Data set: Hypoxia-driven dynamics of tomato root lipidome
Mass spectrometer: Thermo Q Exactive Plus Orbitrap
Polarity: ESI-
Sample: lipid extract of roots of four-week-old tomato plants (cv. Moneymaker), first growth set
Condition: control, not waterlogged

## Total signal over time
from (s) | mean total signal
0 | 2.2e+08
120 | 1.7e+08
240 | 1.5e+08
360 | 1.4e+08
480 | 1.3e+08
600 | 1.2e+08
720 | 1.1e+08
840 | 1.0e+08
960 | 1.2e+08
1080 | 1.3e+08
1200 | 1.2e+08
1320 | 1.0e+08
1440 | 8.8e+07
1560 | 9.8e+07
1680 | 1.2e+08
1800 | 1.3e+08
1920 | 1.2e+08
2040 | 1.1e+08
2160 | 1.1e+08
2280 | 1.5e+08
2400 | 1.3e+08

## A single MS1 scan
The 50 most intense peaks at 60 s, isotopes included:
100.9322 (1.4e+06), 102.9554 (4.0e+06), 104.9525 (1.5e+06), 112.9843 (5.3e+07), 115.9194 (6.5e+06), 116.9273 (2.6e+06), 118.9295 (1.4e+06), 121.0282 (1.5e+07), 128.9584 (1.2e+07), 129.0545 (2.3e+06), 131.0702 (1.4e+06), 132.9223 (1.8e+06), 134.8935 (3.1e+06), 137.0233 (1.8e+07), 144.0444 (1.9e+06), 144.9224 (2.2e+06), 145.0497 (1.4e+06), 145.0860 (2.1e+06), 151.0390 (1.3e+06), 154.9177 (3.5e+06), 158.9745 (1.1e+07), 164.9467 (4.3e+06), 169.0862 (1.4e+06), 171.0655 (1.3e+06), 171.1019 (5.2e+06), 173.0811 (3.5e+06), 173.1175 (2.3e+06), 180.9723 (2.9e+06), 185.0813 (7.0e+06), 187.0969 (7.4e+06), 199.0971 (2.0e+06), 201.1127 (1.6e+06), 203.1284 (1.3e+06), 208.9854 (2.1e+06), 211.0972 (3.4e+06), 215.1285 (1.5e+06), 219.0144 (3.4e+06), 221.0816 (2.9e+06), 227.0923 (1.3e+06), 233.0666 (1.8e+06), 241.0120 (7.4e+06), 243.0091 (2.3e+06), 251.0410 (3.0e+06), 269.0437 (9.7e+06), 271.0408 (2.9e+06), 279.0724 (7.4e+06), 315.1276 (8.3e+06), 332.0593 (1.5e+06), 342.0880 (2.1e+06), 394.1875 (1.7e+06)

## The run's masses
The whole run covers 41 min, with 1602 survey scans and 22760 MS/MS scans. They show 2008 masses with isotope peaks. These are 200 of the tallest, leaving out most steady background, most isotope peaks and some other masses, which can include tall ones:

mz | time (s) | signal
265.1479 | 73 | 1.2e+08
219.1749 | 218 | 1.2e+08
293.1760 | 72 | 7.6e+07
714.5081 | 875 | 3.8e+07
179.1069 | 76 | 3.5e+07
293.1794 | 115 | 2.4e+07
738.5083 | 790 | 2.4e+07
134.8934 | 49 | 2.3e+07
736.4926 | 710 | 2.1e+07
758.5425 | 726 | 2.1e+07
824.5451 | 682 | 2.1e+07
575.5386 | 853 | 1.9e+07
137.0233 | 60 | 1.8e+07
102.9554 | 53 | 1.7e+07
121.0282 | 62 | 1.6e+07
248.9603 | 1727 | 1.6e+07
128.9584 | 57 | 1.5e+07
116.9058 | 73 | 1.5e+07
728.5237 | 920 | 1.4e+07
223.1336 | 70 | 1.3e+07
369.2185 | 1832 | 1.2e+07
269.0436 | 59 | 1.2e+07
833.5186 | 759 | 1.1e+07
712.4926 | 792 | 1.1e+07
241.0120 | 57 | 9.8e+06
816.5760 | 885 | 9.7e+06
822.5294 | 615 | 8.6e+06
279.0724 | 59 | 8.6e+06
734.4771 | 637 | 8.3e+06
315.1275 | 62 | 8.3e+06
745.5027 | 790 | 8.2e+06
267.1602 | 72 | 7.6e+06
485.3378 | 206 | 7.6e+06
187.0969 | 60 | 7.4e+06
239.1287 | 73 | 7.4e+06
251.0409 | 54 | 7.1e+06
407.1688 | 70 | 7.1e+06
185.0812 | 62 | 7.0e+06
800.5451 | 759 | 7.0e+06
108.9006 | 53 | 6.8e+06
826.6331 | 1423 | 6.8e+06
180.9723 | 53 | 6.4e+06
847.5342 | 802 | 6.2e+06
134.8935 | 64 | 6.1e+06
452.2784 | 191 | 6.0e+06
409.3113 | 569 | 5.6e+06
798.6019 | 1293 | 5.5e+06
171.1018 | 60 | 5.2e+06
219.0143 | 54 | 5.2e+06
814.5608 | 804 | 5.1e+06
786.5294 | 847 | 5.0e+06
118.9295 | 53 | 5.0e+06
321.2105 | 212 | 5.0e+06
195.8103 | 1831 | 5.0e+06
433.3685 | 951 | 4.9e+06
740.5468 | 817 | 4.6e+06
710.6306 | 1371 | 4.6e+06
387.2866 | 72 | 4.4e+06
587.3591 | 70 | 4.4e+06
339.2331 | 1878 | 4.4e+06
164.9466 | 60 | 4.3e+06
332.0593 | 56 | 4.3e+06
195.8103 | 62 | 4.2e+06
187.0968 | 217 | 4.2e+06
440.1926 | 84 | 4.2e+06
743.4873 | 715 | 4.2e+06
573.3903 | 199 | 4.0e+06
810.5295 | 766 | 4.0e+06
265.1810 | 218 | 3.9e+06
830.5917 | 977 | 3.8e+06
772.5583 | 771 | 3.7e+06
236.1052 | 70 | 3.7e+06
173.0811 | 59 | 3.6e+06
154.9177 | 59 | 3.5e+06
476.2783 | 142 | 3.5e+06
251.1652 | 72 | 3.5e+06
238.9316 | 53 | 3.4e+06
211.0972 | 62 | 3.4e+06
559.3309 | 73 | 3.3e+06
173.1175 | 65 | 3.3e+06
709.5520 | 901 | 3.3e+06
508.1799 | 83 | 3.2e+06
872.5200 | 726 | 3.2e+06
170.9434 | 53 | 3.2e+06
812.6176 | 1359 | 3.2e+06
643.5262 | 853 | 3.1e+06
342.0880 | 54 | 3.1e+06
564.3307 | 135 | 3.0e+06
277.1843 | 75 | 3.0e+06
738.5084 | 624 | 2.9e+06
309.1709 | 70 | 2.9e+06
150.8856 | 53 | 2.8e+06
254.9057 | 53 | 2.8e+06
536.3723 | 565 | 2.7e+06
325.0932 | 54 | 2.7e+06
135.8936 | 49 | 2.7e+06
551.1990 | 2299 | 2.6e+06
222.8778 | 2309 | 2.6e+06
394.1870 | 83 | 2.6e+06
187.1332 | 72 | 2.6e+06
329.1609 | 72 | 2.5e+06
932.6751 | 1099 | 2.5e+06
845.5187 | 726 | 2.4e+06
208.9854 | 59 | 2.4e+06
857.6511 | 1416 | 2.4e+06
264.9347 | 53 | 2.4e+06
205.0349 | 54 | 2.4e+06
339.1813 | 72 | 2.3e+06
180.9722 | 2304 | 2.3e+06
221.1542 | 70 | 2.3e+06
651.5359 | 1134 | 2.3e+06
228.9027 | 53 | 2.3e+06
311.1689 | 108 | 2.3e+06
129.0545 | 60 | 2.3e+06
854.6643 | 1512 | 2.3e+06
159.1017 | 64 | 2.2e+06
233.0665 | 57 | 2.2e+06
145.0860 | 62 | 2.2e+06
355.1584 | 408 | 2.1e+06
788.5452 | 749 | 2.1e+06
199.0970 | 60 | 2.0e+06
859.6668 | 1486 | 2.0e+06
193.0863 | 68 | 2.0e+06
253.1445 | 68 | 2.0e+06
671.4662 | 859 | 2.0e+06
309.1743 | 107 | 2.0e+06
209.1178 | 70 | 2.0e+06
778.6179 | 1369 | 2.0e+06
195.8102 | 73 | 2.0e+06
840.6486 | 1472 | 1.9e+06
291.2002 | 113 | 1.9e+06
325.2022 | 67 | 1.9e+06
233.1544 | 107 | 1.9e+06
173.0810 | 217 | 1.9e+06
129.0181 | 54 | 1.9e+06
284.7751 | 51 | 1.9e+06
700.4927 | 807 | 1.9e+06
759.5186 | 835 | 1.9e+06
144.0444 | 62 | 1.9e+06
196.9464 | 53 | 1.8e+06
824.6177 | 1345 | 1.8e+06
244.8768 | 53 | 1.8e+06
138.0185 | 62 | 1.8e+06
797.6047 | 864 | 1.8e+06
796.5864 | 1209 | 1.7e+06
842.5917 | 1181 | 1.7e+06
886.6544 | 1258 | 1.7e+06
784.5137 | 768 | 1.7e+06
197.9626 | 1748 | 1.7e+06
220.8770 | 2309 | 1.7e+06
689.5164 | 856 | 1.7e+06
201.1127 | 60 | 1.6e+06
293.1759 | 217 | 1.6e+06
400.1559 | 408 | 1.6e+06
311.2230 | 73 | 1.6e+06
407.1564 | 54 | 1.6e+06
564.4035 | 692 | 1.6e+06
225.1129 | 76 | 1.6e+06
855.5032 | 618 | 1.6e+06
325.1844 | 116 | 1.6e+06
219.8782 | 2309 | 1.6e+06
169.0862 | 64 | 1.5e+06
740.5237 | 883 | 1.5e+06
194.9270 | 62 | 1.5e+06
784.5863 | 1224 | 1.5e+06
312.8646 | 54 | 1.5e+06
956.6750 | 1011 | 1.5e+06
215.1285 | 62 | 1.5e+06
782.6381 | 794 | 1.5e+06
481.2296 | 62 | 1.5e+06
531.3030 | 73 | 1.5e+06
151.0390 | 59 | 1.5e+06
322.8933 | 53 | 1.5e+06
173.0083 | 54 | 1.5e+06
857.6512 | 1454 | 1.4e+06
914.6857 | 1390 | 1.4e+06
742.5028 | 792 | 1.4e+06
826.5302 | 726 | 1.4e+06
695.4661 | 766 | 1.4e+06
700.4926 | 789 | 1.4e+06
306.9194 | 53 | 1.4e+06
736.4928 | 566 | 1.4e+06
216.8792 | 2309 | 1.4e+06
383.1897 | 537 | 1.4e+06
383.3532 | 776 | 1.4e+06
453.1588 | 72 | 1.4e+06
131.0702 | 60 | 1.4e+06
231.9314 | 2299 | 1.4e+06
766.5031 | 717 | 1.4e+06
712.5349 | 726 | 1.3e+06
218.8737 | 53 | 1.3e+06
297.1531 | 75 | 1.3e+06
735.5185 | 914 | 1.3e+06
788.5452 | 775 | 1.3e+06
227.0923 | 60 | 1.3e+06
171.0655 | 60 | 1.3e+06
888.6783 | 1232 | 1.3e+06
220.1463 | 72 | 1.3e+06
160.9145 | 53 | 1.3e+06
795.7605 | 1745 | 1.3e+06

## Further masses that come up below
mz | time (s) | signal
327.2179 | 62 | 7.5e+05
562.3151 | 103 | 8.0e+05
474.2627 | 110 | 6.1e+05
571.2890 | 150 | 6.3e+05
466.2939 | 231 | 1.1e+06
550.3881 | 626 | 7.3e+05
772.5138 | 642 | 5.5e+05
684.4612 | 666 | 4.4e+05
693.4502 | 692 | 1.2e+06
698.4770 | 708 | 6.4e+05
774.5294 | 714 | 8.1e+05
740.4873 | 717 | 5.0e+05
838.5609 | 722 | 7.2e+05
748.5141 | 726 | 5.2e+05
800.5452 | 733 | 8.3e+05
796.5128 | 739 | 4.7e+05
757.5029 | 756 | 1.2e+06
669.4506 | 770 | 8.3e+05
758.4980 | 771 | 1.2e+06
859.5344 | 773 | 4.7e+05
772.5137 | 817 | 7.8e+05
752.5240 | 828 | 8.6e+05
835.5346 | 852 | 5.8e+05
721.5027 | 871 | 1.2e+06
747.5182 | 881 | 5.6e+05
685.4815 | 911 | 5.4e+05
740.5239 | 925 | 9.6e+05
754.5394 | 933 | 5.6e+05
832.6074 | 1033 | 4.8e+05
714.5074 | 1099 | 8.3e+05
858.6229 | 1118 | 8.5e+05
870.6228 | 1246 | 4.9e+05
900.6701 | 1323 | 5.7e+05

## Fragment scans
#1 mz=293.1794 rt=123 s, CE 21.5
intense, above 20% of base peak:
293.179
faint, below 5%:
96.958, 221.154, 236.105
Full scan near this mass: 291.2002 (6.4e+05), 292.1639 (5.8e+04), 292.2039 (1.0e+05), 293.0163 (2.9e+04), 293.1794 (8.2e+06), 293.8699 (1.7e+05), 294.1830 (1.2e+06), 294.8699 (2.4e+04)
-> [M-H]- of C14H30O4S; probably Myristyl sulfate, CCCCCCCCCCCCCCOS(=O)(=O)O or a near isomer.

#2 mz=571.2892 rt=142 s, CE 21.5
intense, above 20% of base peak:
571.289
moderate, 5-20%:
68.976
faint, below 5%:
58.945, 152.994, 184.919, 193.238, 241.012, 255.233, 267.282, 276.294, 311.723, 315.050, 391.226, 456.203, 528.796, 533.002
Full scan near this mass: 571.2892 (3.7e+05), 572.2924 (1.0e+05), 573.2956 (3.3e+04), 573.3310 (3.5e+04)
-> LPI 16:0, C25H49O12P, [M-H]-; lysophosphatidylinositol by its class-specific fragments. The spectrum gives chain length, not branching or attachment site.
Peak formulas, by exact mass: 241.012 C6H10O8P-; 255.233 C16H31O2-; 315.050 C9H16O10P-; 391.226 C19H36O6P-; 571.289 C25H48O12P- precursor

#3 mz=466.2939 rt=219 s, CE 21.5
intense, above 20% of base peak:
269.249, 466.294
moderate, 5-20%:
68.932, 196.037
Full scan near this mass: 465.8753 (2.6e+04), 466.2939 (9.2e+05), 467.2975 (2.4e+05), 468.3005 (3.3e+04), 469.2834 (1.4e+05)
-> Lipid: LPE 17:0 (C22H46NO7P, [M-H]-). Branching and the place of the chain on the backbone are not determined.
Peak formulas, by exact mass: 196.037 C5H11NO5P-; 269.249 C17H33O2-; 466.294 C22H45NO7P- precursor

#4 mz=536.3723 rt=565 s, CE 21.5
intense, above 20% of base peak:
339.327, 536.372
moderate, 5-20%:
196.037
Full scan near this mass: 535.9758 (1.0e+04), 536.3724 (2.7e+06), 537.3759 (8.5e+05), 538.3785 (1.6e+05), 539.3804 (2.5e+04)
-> Tentatively the lipid LPE 22:0 (C27H56NO7P, [M-H]-).
Peak formulas, by exact mass: 196.037 C5H11NO5P-; 339.327 C22H43O2-; 536.372 C27H55NO7P- precursor

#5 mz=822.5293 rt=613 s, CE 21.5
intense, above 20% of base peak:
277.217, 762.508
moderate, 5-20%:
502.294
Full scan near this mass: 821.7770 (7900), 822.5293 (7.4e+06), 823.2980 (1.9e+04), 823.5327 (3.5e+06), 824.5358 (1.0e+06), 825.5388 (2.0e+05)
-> Lipid: PC 18:3_18:3 (C44H76NO8P, [M+HCOO]-). Chain lengths come from the fragments; sn-positions and double-bond positions are open.
Peak formulas, by exact mass: 277.217 C18H29O2-; 502.294 C25H45NO7P-; 762.508 C43H73NO8P- loss of C2H4O2

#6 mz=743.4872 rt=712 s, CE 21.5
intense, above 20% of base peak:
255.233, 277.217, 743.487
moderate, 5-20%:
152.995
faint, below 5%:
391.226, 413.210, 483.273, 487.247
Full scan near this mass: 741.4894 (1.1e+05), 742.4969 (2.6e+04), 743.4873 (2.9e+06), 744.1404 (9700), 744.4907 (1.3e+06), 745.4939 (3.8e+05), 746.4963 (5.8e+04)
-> Level 3: PG 16:0_18:3 | C40H73O10P | [M-H]-.
Peak formulas, by exact mass: 152.995 C3H6O5P-; 255.233 C16H31O2-; 277.217 C18H29O2-; 391.226 C19H36O6P-; 413.210 C21H34O6P-; 483.273 C22H44O9P-; 743.487 C40H72O10P- precursor

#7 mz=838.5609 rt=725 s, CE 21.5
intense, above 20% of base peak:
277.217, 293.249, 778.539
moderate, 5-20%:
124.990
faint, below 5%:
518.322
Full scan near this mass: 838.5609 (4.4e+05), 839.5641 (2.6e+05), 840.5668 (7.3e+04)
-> PC 18:3_19:2, C45H80NO8P, [M+HCOO]-; phosphatidylcholine by its class-specific fragments. Chain lengths come from the fragments; sn-positions and double-bond positions are open.
Peak formulas, by exact mass: 277.217 C18H29O2-; 293.249 C19H33O2-; 778.539 C44H77NO8P- loss of C2H4O2

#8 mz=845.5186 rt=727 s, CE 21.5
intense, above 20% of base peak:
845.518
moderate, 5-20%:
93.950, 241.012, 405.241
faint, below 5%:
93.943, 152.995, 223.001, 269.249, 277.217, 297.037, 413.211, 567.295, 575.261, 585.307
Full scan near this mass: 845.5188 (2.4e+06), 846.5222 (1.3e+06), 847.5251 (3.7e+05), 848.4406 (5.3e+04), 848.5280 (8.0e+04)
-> Level 3: PI 17:0_18:3 | C44H79O13P | [M-H]-. Chain lengths come from the fragments; sn-positions and double-bond positions are open.
Peak formulas, by exact mass: 223.001 C6H8O7P-; 241.012 C6H10O8P-; 269.249 C17H33O2-; 277.217 C18H29O2-; 297.037 C9H14O9P-; 405.241 C20H38O6P-; 413.211 C21H34O6P-; 567.295 C26H48O11P-; 575.261 C27H44O11P-; 845.518 C44H78O13P- precursor

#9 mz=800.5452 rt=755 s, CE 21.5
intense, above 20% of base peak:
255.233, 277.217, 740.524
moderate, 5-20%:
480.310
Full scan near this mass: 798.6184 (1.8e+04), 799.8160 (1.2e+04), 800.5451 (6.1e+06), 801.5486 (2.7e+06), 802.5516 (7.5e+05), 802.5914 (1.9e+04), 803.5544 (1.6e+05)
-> Level 3: PC 16:0_18:3 | C42H78NO8P | [M+HCOO]-.
Peak formulas, by exact mass: 255.233 C16H31O2-; 277.217 C18H29O2-; 480.310 C23H47NO7P-; 740.524 C41H75NO8P- loss of C2H4O2

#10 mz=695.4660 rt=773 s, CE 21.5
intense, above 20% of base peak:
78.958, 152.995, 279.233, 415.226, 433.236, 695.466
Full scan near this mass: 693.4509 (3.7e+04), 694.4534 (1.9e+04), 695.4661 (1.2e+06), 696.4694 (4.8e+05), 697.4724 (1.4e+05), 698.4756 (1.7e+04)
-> Lipid: PA 18:2_18:2 (C39H69O8P, [M-H]-).
Peak formulas, by exact mass: 279.233 C18H31O2-; 415.226 C21H36O6P-; 433.236 C21H38O7P-; 695.466 C39H68O8P- precursor

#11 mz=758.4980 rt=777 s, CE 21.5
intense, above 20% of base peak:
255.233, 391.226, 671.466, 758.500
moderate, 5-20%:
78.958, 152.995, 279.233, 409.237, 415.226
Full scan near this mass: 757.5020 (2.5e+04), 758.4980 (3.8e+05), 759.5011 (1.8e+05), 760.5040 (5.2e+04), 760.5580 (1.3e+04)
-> Level 3: PS 16:0_18:2 | C40H74NO10P | [M-H]-.
Peak formulas, by exact mass: 152.995 C3H6O5P-; 255.233 C16H31O2-; 279.233 C18H31O2-; 391.226 C19H36O6P-; 409.237 C26H33O4-; 415.226 C21H36O6P-; 671.466 C37H68O8P- loss of C3H5NO2; 758.500 C40H73NO10P- precursor

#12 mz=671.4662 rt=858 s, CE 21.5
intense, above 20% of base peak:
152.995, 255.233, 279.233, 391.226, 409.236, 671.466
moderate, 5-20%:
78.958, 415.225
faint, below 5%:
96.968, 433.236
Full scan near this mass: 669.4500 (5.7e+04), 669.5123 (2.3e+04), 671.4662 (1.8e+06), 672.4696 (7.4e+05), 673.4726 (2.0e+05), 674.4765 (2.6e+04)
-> Lipid: PA 16:0_18:2 (C37H69O8P, [M-H]-). Double-bond positions are not determined.
Peak formulas, by exact mass: 255.233 C16H31O2-; 279.233 C18H31O2-; 391.226 C19H36O6P-; 409.236 C19H38O7P-; 415.225 C21H36O6P-; 433.236 C21H38O7P-; 671.466 C37H68O8P- precursor

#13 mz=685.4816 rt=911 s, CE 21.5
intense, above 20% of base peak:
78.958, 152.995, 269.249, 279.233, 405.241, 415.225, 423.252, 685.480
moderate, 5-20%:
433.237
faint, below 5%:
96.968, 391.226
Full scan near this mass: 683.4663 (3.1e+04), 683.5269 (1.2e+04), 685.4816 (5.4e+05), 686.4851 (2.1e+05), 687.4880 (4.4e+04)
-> phosphatidic acid; PA 17:0_18:2; C38H71O8P; [M-H]-.
Peak formulas, by exact mass: 269.249 C17H33O2-; 279.233 C18H31O2-; 405.241 C20H38O6P-; 415.225 C21H36O6P-; 423.252 C20H40O7P-; 433.237 C21H38O7P-; 685.480 C38H70O8P- precursor

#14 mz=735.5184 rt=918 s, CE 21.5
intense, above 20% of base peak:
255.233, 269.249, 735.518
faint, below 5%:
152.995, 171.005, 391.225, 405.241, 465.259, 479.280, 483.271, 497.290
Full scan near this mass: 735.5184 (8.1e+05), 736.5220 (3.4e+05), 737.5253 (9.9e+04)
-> phosphatidylglycerol (or its isomer BMP); PG 16:0_17:0; C39H77O10P; [M-H]-. The spectrum gives chain length, not branching or attachment site.
Peak formulas, by exact mass: 255.233 C16H31O2-; 269.249 C17H33O2-; 391.225 C19H36O6P-; 405.241 C20H38O6P-; 735.518 C39H76O10P- precursor

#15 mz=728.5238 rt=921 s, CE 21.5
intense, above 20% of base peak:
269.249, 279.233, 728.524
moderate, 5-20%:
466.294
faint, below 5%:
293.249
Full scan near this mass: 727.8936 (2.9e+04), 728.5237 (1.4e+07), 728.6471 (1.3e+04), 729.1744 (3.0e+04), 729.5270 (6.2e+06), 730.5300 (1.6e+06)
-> Lipid: PE 17:0_18:2 (C40H76NO8P, [M-H]-).
Peak formulas, by exact mass: 269.249 C17H33O2-; 279.233 C18H31O2-; 466.294 C22H45NO7P-; 728.524 C40H75NO8P- precursor

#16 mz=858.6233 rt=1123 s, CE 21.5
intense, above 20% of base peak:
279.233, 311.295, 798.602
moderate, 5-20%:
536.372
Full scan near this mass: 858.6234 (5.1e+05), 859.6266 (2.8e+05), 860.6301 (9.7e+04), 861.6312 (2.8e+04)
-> Fragments are those of a phosphatidylcholine. Mass fits PC 18:2_20:0, C46H88NO8P, as [M+HCOO]-.
Peak formulas, by exact mass: 279.233 C18H31O2-; 311.295 C20H39O2-; 536.372 C27H55NO7P-; 798.602 C45H85NO8P- loss of C2H4O2

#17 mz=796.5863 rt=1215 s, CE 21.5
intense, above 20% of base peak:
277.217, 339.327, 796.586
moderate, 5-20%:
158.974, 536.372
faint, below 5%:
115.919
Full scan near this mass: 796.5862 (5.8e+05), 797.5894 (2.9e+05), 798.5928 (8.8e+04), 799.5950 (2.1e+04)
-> [M-H]- of PE 18:3_22:0, C45H84NO8P (rule-based lipid annotation). Double-bond positions are not determined.
Peak formulas, by exact mass: 277.217 C18H29O2-; 339.327 C22H43O2-; 536.372 C27H55NO7P-; 796.586 C45H83NO8P- precursor

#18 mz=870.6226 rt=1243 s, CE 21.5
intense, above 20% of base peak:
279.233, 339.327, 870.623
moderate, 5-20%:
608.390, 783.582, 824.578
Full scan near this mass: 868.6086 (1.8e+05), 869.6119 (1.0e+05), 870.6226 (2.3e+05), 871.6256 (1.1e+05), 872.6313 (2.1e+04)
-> Likely the lipid PS 42:2 (C48H90NO10P, [M-H]-).
Peak formulas, by exact mass: 279.233 C18H31O2-; 339.327 C22H43O2-; 870.623 C48H89NO10P- precursor

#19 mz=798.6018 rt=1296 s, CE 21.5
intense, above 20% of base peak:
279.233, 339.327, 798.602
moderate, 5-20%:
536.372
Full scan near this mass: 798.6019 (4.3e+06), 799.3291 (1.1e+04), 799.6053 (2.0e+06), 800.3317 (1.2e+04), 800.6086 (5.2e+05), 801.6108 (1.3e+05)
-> [M-H]- of PE 18:2_22:0, C45H86NO8P (rule-based lipid annotation).
Peak formulas, by exact mass: 279.233 C18H31O2-; 339.327 C22H43O2-; 536.372 C27H55NO7P-; 798.602 C45H85NO8P- precursor

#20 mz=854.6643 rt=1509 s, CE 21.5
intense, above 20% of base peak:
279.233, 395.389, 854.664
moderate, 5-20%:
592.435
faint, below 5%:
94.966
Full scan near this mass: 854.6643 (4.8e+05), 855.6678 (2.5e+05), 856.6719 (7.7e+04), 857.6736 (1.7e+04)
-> Level 3: PE 18:2_26:0 | C49H94NO8P | [M-H]-.
Peak formulas, by exact mass: 279.233 C18H31O2-; 395.389 C26H51O2-; 592.435 C31H63NO7P-; 854.664 C49H93NO8P- precursor

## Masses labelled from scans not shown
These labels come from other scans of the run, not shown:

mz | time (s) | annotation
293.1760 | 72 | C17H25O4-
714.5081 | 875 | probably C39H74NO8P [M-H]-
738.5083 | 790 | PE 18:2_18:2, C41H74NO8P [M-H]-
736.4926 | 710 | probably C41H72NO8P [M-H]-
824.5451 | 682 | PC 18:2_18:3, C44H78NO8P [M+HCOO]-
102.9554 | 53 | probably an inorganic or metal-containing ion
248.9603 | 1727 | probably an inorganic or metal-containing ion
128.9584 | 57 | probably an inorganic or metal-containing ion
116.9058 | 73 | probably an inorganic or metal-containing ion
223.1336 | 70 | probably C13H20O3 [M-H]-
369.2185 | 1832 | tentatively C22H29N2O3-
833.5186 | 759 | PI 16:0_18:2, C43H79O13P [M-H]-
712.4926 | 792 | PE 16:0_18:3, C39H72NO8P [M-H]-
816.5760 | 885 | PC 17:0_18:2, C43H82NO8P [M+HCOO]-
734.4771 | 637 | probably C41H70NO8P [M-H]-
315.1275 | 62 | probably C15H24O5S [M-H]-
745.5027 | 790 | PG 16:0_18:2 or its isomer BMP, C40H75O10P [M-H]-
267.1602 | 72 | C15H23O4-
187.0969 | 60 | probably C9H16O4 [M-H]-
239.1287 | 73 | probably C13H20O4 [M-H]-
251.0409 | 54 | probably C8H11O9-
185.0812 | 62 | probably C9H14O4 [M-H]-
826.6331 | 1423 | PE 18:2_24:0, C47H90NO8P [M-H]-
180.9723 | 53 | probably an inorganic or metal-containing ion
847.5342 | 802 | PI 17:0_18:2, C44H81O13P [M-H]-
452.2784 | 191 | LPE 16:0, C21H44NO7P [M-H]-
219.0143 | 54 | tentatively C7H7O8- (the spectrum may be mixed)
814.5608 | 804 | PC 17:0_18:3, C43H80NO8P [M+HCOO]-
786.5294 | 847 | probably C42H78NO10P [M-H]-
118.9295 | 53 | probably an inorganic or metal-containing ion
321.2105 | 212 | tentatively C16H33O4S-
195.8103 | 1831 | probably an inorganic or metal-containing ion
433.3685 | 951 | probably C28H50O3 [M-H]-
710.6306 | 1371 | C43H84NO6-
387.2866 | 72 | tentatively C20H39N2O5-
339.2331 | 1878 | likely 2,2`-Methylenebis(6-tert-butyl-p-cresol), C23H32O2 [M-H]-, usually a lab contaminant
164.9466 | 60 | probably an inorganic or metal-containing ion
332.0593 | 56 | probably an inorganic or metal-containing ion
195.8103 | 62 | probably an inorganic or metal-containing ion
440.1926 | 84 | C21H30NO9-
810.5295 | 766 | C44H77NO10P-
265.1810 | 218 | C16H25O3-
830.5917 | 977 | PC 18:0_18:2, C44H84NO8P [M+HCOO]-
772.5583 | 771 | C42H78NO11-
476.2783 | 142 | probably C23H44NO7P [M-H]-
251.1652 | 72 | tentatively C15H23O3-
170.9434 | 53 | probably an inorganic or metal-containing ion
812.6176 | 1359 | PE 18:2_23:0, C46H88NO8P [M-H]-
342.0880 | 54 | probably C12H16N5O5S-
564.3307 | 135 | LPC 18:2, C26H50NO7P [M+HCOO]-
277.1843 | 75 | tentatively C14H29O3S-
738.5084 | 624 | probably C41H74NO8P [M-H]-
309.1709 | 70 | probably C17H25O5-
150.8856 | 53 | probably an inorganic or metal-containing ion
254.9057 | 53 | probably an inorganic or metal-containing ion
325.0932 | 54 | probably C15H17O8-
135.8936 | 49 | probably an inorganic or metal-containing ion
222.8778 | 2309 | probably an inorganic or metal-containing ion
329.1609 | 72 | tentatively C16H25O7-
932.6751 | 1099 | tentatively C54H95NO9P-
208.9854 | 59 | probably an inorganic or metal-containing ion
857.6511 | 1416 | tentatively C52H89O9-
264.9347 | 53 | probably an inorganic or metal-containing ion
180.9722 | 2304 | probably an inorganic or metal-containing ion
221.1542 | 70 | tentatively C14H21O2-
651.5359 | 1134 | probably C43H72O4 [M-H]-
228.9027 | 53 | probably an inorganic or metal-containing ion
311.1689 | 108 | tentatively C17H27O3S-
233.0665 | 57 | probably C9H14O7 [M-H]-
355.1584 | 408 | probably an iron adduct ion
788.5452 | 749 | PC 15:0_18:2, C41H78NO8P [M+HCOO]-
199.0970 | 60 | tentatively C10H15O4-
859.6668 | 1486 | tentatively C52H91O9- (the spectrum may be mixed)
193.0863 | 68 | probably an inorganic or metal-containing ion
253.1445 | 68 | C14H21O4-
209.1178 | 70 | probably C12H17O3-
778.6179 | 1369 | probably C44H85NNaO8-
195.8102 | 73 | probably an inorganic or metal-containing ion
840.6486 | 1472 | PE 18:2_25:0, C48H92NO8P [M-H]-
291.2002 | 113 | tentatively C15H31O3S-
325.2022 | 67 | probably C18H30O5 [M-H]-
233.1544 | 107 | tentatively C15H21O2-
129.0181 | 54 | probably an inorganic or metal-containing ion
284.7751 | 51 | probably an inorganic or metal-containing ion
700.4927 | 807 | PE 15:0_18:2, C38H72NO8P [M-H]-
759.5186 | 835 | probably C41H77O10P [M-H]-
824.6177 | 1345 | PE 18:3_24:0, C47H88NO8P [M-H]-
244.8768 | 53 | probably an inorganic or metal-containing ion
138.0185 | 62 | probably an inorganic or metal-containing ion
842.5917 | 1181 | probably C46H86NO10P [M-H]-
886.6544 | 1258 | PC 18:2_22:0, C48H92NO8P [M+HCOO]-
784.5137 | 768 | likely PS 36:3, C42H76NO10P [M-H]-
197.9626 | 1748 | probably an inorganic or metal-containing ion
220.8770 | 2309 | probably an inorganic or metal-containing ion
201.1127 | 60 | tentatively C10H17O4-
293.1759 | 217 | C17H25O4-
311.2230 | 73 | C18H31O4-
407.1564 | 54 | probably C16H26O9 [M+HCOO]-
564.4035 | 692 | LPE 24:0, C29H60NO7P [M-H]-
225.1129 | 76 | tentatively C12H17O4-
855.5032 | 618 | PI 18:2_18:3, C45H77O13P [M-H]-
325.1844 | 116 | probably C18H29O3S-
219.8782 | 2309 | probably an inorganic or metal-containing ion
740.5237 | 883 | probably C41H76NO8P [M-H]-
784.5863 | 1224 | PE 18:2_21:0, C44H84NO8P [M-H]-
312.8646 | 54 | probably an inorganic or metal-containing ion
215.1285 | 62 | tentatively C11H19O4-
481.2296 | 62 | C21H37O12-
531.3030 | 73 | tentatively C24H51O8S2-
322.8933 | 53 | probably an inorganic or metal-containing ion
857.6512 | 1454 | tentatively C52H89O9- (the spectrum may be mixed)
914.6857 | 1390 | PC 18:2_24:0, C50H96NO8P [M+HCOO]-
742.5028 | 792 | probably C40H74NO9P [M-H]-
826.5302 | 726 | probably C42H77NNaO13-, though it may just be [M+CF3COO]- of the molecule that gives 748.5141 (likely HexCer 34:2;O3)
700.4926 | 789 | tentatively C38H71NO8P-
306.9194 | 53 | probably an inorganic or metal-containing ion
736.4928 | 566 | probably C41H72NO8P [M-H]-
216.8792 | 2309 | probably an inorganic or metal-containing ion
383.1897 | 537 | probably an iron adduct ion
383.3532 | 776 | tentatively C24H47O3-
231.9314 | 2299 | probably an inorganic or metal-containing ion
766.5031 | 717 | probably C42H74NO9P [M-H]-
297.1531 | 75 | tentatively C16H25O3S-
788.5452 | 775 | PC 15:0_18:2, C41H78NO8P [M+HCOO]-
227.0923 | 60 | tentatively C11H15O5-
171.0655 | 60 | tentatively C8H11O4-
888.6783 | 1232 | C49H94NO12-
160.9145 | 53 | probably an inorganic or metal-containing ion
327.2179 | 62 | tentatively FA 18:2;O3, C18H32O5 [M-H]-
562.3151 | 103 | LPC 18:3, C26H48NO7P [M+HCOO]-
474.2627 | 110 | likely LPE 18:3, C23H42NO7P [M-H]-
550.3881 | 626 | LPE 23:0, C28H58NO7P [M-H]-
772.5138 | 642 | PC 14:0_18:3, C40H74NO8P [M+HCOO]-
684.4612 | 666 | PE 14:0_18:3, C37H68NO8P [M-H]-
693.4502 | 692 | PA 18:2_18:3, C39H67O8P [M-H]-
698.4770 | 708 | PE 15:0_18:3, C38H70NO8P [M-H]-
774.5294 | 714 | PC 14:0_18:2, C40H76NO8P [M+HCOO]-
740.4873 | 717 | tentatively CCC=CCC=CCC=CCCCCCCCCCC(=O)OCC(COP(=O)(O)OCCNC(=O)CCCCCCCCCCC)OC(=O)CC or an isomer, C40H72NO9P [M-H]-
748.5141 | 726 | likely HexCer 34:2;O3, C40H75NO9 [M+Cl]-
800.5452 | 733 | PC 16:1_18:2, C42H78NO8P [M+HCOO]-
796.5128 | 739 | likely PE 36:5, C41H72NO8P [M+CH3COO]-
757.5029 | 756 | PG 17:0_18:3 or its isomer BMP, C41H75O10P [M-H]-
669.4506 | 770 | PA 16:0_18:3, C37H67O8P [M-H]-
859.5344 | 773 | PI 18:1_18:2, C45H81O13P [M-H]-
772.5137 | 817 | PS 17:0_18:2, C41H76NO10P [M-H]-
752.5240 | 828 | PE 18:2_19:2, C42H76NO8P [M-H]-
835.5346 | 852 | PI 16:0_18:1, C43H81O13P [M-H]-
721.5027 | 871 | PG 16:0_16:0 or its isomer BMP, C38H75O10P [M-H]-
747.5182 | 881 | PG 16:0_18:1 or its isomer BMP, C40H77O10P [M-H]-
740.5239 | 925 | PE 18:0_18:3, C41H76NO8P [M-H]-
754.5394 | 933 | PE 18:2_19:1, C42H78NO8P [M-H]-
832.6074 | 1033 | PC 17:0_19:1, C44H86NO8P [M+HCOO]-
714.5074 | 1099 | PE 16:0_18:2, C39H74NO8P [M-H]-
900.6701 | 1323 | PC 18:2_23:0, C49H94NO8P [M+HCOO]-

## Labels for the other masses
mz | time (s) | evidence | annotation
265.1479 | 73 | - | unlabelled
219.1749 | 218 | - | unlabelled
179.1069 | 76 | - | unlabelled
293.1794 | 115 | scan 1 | likely Myristyl sulfate or an isomer, C14H30O4S [M-H]-, usually a lab contaminant
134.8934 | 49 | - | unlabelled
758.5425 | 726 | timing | probably [M+HCOO]- of the molecule that gives 748.5141 (likely HexCer 34:2;O3)
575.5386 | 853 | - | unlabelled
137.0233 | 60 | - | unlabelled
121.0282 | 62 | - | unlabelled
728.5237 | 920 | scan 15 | PE 17:0_18:2, C40H76NO8P [M-H]-
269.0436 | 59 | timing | probably [M+Cl]- of the molecule that gives 233.0665 (C9H14O7)
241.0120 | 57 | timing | probably [M+Cl]- of the molecule that gives 251.0409 (C7H10O7)
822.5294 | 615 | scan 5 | PC 18:3_18:3, C44H76NO8P [M+HCOO]-
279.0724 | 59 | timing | probably [M+HCOO]- of the molecule that gives 233.0665 (C9H14O7)
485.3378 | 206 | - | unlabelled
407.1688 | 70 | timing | probably [M+CF3COO]- of the molecule that gives 293.1760 (C17H26O4)
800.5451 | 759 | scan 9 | PC 16:0_18:3, C42H78NO8P [M+HCOO]-
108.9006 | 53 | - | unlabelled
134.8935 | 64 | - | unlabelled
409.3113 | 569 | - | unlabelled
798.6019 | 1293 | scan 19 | PE 18:2_22:0, C45H86NO8P [M-H]-
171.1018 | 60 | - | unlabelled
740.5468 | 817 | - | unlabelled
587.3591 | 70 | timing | probably [2M-H]- of the molecule that gives 293.1760 (C17H26O4)
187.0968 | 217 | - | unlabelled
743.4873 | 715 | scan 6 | PG 16:0_18:3 or its isomer BMP, C40H73O10P [M-H]-
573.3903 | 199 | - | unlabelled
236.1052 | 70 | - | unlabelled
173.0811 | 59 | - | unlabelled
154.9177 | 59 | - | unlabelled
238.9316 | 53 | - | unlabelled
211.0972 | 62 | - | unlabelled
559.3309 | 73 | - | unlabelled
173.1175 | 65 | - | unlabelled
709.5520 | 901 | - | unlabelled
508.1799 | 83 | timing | probably [M+HCOO+HCOONa]- of the molecule that gives 440.1926 (C20H29NO7)
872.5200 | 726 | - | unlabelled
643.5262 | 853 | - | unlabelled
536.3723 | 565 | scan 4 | tentatively LPE 22:0, C27H56NO7P [M-H]-
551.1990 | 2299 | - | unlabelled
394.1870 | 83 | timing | probably [M-H]- of the molecule that gives 440.1926 (C20H29NO7)
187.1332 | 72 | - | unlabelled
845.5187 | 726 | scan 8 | PI 17:0_18:3, C44H79O13P [M-H]-
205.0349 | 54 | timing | probably [M-H]- of the molecule that gives 251.0409 (C7H10O7)
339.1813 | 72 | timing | probably [M+HCOO]- of the molecule that gives 293.1760 (C17H26O4)
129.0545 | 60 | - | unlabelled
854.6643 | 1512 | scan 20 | PE 18:2_26:0, C49H94NO8P [M-H]-
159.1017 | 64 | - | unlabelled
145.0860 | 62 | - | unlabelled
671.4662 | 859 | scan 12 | PA 16:0_18:2, C37H69O8P [M-H]-
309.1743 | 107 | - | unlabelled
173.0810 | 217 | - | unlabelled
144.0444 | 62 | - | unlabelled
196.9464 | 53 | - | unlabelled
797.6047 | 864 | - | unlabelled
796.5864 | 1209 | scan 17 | PE 18:3_22:0, C45H84NO8P [M-H]-
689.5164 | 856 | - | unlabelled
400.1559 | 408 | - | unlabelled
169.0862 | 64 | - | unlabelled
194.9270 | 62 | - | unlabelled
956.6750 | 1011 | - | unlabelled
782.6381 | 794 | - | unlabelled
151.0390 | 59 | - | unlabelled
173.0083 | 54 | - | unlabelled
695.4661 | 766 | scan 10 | PA 18:2_18:2, C39H69O8P [M-H]-
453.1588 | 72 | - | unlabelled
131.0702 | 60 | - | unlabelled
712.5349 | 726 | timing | probably [M-H]- of the molecule that gives 748.5141 (likely HexCer 34:2;O3)
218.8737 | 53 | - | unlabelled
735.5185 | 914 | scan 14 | PG 16:0_17:0 or its isomer BMP, C39H77O10P [M-H]-
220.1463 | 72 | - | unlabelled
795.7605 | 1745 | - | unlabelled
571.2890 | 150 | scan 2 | LPI 16:0, C25H49O12P [M-H]-
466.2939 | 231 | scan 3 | LPE 17:0, C22H46NO7P [M-H]-
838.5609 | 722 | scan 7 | PC 18:3_19:2, C45H80NO8P [M+HCOO]-
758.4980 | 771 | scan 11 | PS 16:0_18:2, C40H74NO10P [M-H]-
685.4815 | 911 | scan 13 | PA 17:0_18:2, C38H71O8P [M-H]-
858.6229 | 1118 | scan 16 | PC 18:2_20:0, C46H88NO8P [M+HCOO]-
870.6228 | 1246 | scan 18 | likely PS 42:2, C48H90NO10P [M-H]-

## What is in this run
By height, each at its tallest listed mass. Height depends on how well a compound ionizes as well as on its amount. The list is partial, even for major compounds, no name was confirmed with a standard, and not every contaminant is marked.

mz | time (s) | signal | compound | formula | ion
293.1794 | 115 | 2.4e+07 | likely Myristyl sulfate or an isomer, usually a lab contaminant | C14H30O4S | [M-H]-
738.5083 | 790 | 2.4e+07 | PE 18:2_18:2 | C41H74NO8P | [M-H]-
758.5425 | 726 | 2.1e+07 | likely HexCer 34:2;O3 | C40H75NO9 | probably [M+HCOO]-
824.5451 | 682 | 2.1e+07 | PC 18:2_18:3 | C44H78NO8P | [M+HCOO]-
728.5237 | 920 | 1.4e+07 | PE 17:0_18:2 | C40H76NO8P | [M-H]-
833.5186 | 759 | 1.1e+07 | PI 16:0_18:2 | C43H79O13P | [M-H]-
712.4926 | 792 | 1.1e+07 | PE 16:0_18:3 | C39H72NO8P | [M-H]-
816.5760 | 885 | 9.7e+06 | PC 17:0_18:2 | C43H82NO8P | [M+HCOO]-
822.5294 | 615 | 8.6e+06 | PC 18:3_18:3 | C44H76NO8P | [M+HCOO]-
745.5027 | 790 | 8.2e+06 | PG 16:0_18:2 or its isomer BMP | C40H75O10P | [M-H]-
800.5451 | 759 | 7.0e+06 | PC 16:0_18:3 | C42H78NO8P | [M+HCOO]-
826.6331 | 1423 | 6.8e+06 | PE 18:2_24:0 | C47H90NO8P | [M-H]-
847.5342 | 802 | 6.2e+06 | PI 17:0_18:2 | C44H81O13P | [M-H]-
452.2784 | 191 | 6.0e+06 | LPE 16:0 | C21H44NO7P | [M-H]-
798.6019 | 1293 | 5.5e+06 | PE 18:2_22:0 | C45H86NO8P | [M-H]-
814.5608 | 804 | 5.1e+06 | PC 17:0_18:3 | C43H80NO8P | [M+HCOO]-
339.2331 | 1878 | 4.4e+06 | likely 2,2`-Methylenebis(6-tert-butyl-p-cresol), usually a lab contaminant | C23H32O2 | [M-H]-
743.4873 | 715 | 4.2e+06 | PG 16:0_18:3 or its isomer BMP | C40H73O10P | [M-H]-
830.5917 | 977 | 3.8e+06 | PC 18:0_18:2 | C44H84NO8P | [M+HCOO]-
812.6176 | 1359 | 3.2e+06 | PE 18:2_23:0 | C46H88NO8P | [M-H]-
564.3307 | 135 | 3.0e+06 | LPC 18:2 | C26H50NO7P | [M+HCOO]-
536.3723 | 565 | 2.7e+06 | tentatively LPE 22:0 | C27H56NO7P | [M-H]-
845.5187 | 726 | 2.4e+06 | PI 17:0_18:3 | C44H79O13P | [M-H]-
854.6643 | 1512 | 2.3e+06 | PE 18:2_26:0 | C49H94NO8P | [M-H]-
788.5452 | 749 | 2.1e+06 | PC 15:0_18:2 | C41H78NO8P | [M+HCOO]-
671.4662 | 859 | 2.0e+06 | PA 16:0_18:2 | C37H69O8P | [M-H]-
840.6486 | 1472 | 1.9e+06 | PE 18:2_25:0 | C48H92NO8P | [M-H]-
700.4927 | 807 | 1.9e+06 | PE 15:0_18:2 | C38H72NO8P | [M-H]-
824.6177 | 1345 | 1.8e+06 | PE 18:3_24:0 | C47H88NO8P | [M-H]-
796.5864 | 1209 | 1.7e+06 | PE 18:3_22:0 | C45H84NO8P | [M-H]-
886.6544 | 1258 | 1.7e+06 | PC 18:2_22:0 | C48H92NO8P | [M+HCOO]-
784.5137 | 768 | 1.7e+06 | likely PS 36:3 | C42H76NO10P | [M-H]-
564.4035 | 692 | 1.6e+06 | LPE 24:0 | C29H60NO7P | [M-H]-
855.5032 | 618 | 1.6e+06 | PI 18:2_18:3 | C45H77O13P | [M-H]-
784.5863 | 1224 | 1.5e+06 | PE 18:2_21:0 | C44H84NO8P | [M-H]-
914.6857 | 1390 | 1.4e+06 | PC 18:2_24:0 | C50H96NO8P | [M+HCOO]-
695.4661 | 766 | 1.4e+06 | PA 18:2_18:2 | C39H69O8P | [M-H]-
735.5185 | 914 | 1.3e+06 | PG 16:0_17:0 or its isomer BMP | C39H77O10P | [M-H]-
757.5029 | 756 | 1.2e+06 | PG 17:0_18:3 or its isomer BMP | C41H75O10P | [M-H]-
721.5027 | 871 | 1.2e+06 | PG 16:0_16:0 or its isomer BMP | C38H75O10P | [M-H]-
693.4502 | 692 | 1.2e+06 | PA 18:2_18:3 | C39H67O8P | [M-H]-
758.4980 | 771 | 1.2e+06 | PS 16:0_18:2 | C40H74NO10P | [M-H]-
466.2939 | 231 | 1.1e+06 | LPE 17:0 | C22H46NO7P | [M-H]-
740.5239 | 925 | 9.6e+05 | PE 18:0_18:3 | C41H76NO8P | [M-H]-
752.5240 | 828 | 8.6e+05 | PE 18:2_19:2 | C42H76NO8P | [M-H]-
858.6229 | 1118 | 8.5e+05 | PC 18:2_20:0 | C46H88NO8P | [M+HCOO]-
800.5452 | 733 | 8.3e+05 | PC 16:1_18:2 | C42H78NO8P | [M+HCOO]-
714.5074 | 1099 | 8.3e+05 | PE 16:0_18:2 | C39H74NO8P | [M-H]-
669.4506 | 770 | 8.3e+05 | PA 16:0_18:3 | C37H67O8P | [M-H]-
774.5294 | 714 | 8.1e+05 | PC 14:0_18:2 | C40H76NO8P | [M+HCOO]-
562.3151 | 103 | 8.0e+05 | LPC 18:3 | C26H48NO7P | [M+HCOO]-
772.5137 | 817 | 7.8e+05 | PS 17:0_18:2 | C41H76NO10P | [M-H]-
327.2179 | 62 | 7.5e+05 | tentatively FA 18:2;O3 | C18H32O5 | [M-H]-
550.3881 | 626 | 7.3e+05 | LPE 23:0 | C28H58NO7P | [M-H]-
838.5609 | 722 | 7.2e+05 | PC 18:3_19:2 | C45H80NO8P | [M+HCOO]-
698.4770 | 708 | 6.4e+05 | PE 15:0_18:3 | C38H70NO8P | [M-H]-
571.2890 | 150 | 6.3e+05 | LPI 16:0 | C25H49O12P | [M-H]-
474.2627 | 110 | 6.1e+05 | likely LPE 18:3 | C23H42NO7P | [M-H]-
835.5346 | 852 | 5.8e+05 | PI 16:0_18:1 | C43H81O13P | [M-H]-
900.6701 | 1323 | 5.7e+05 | PC 18:2_23:0 | C49H94NO8P | [M+HCOO]-
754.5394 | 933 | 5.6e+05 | PE 18:2_19:1 | C42H78NO8P | [M-H]-
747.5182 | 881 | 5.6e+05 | PG 16:0_18:1 or its isomer BMP | C40H77O10P | [M-H]-
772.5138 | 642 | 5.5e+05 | PC 14:0_18:3 | C40H74NO8P | [M+HCOO]-
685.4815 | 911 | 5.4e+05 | PA 17:0_18:2 | C38H71O8P | [M-H]-
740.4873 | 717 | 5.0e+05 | tentatively CCC=CCC=CCC=CCCCCCCCCCC(=O)OCC(COP(=O)(O)OCCNC(=O)CCCCCCCCCCC)OC(=O)CC or an isomer | C40H72NO9P | [M-H]-
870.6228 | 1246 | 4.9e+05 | likely PS 42:2 | C48H90NO10P | [M-H]-
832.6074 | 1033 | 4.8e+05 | PC 17:0_19:1 | C44H86NO8P | [M+HCOO]-
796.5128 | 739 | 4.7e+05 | likely PE 36:5 | C41H72NO8P | [M+CH3COO]-
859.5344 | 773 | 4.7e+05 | PI 18:1_18:2 | C45H81O13P | [M-H]-
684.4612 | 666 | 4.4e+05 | PE 14:0_18:3 | C37H68NO8P | [M-H]-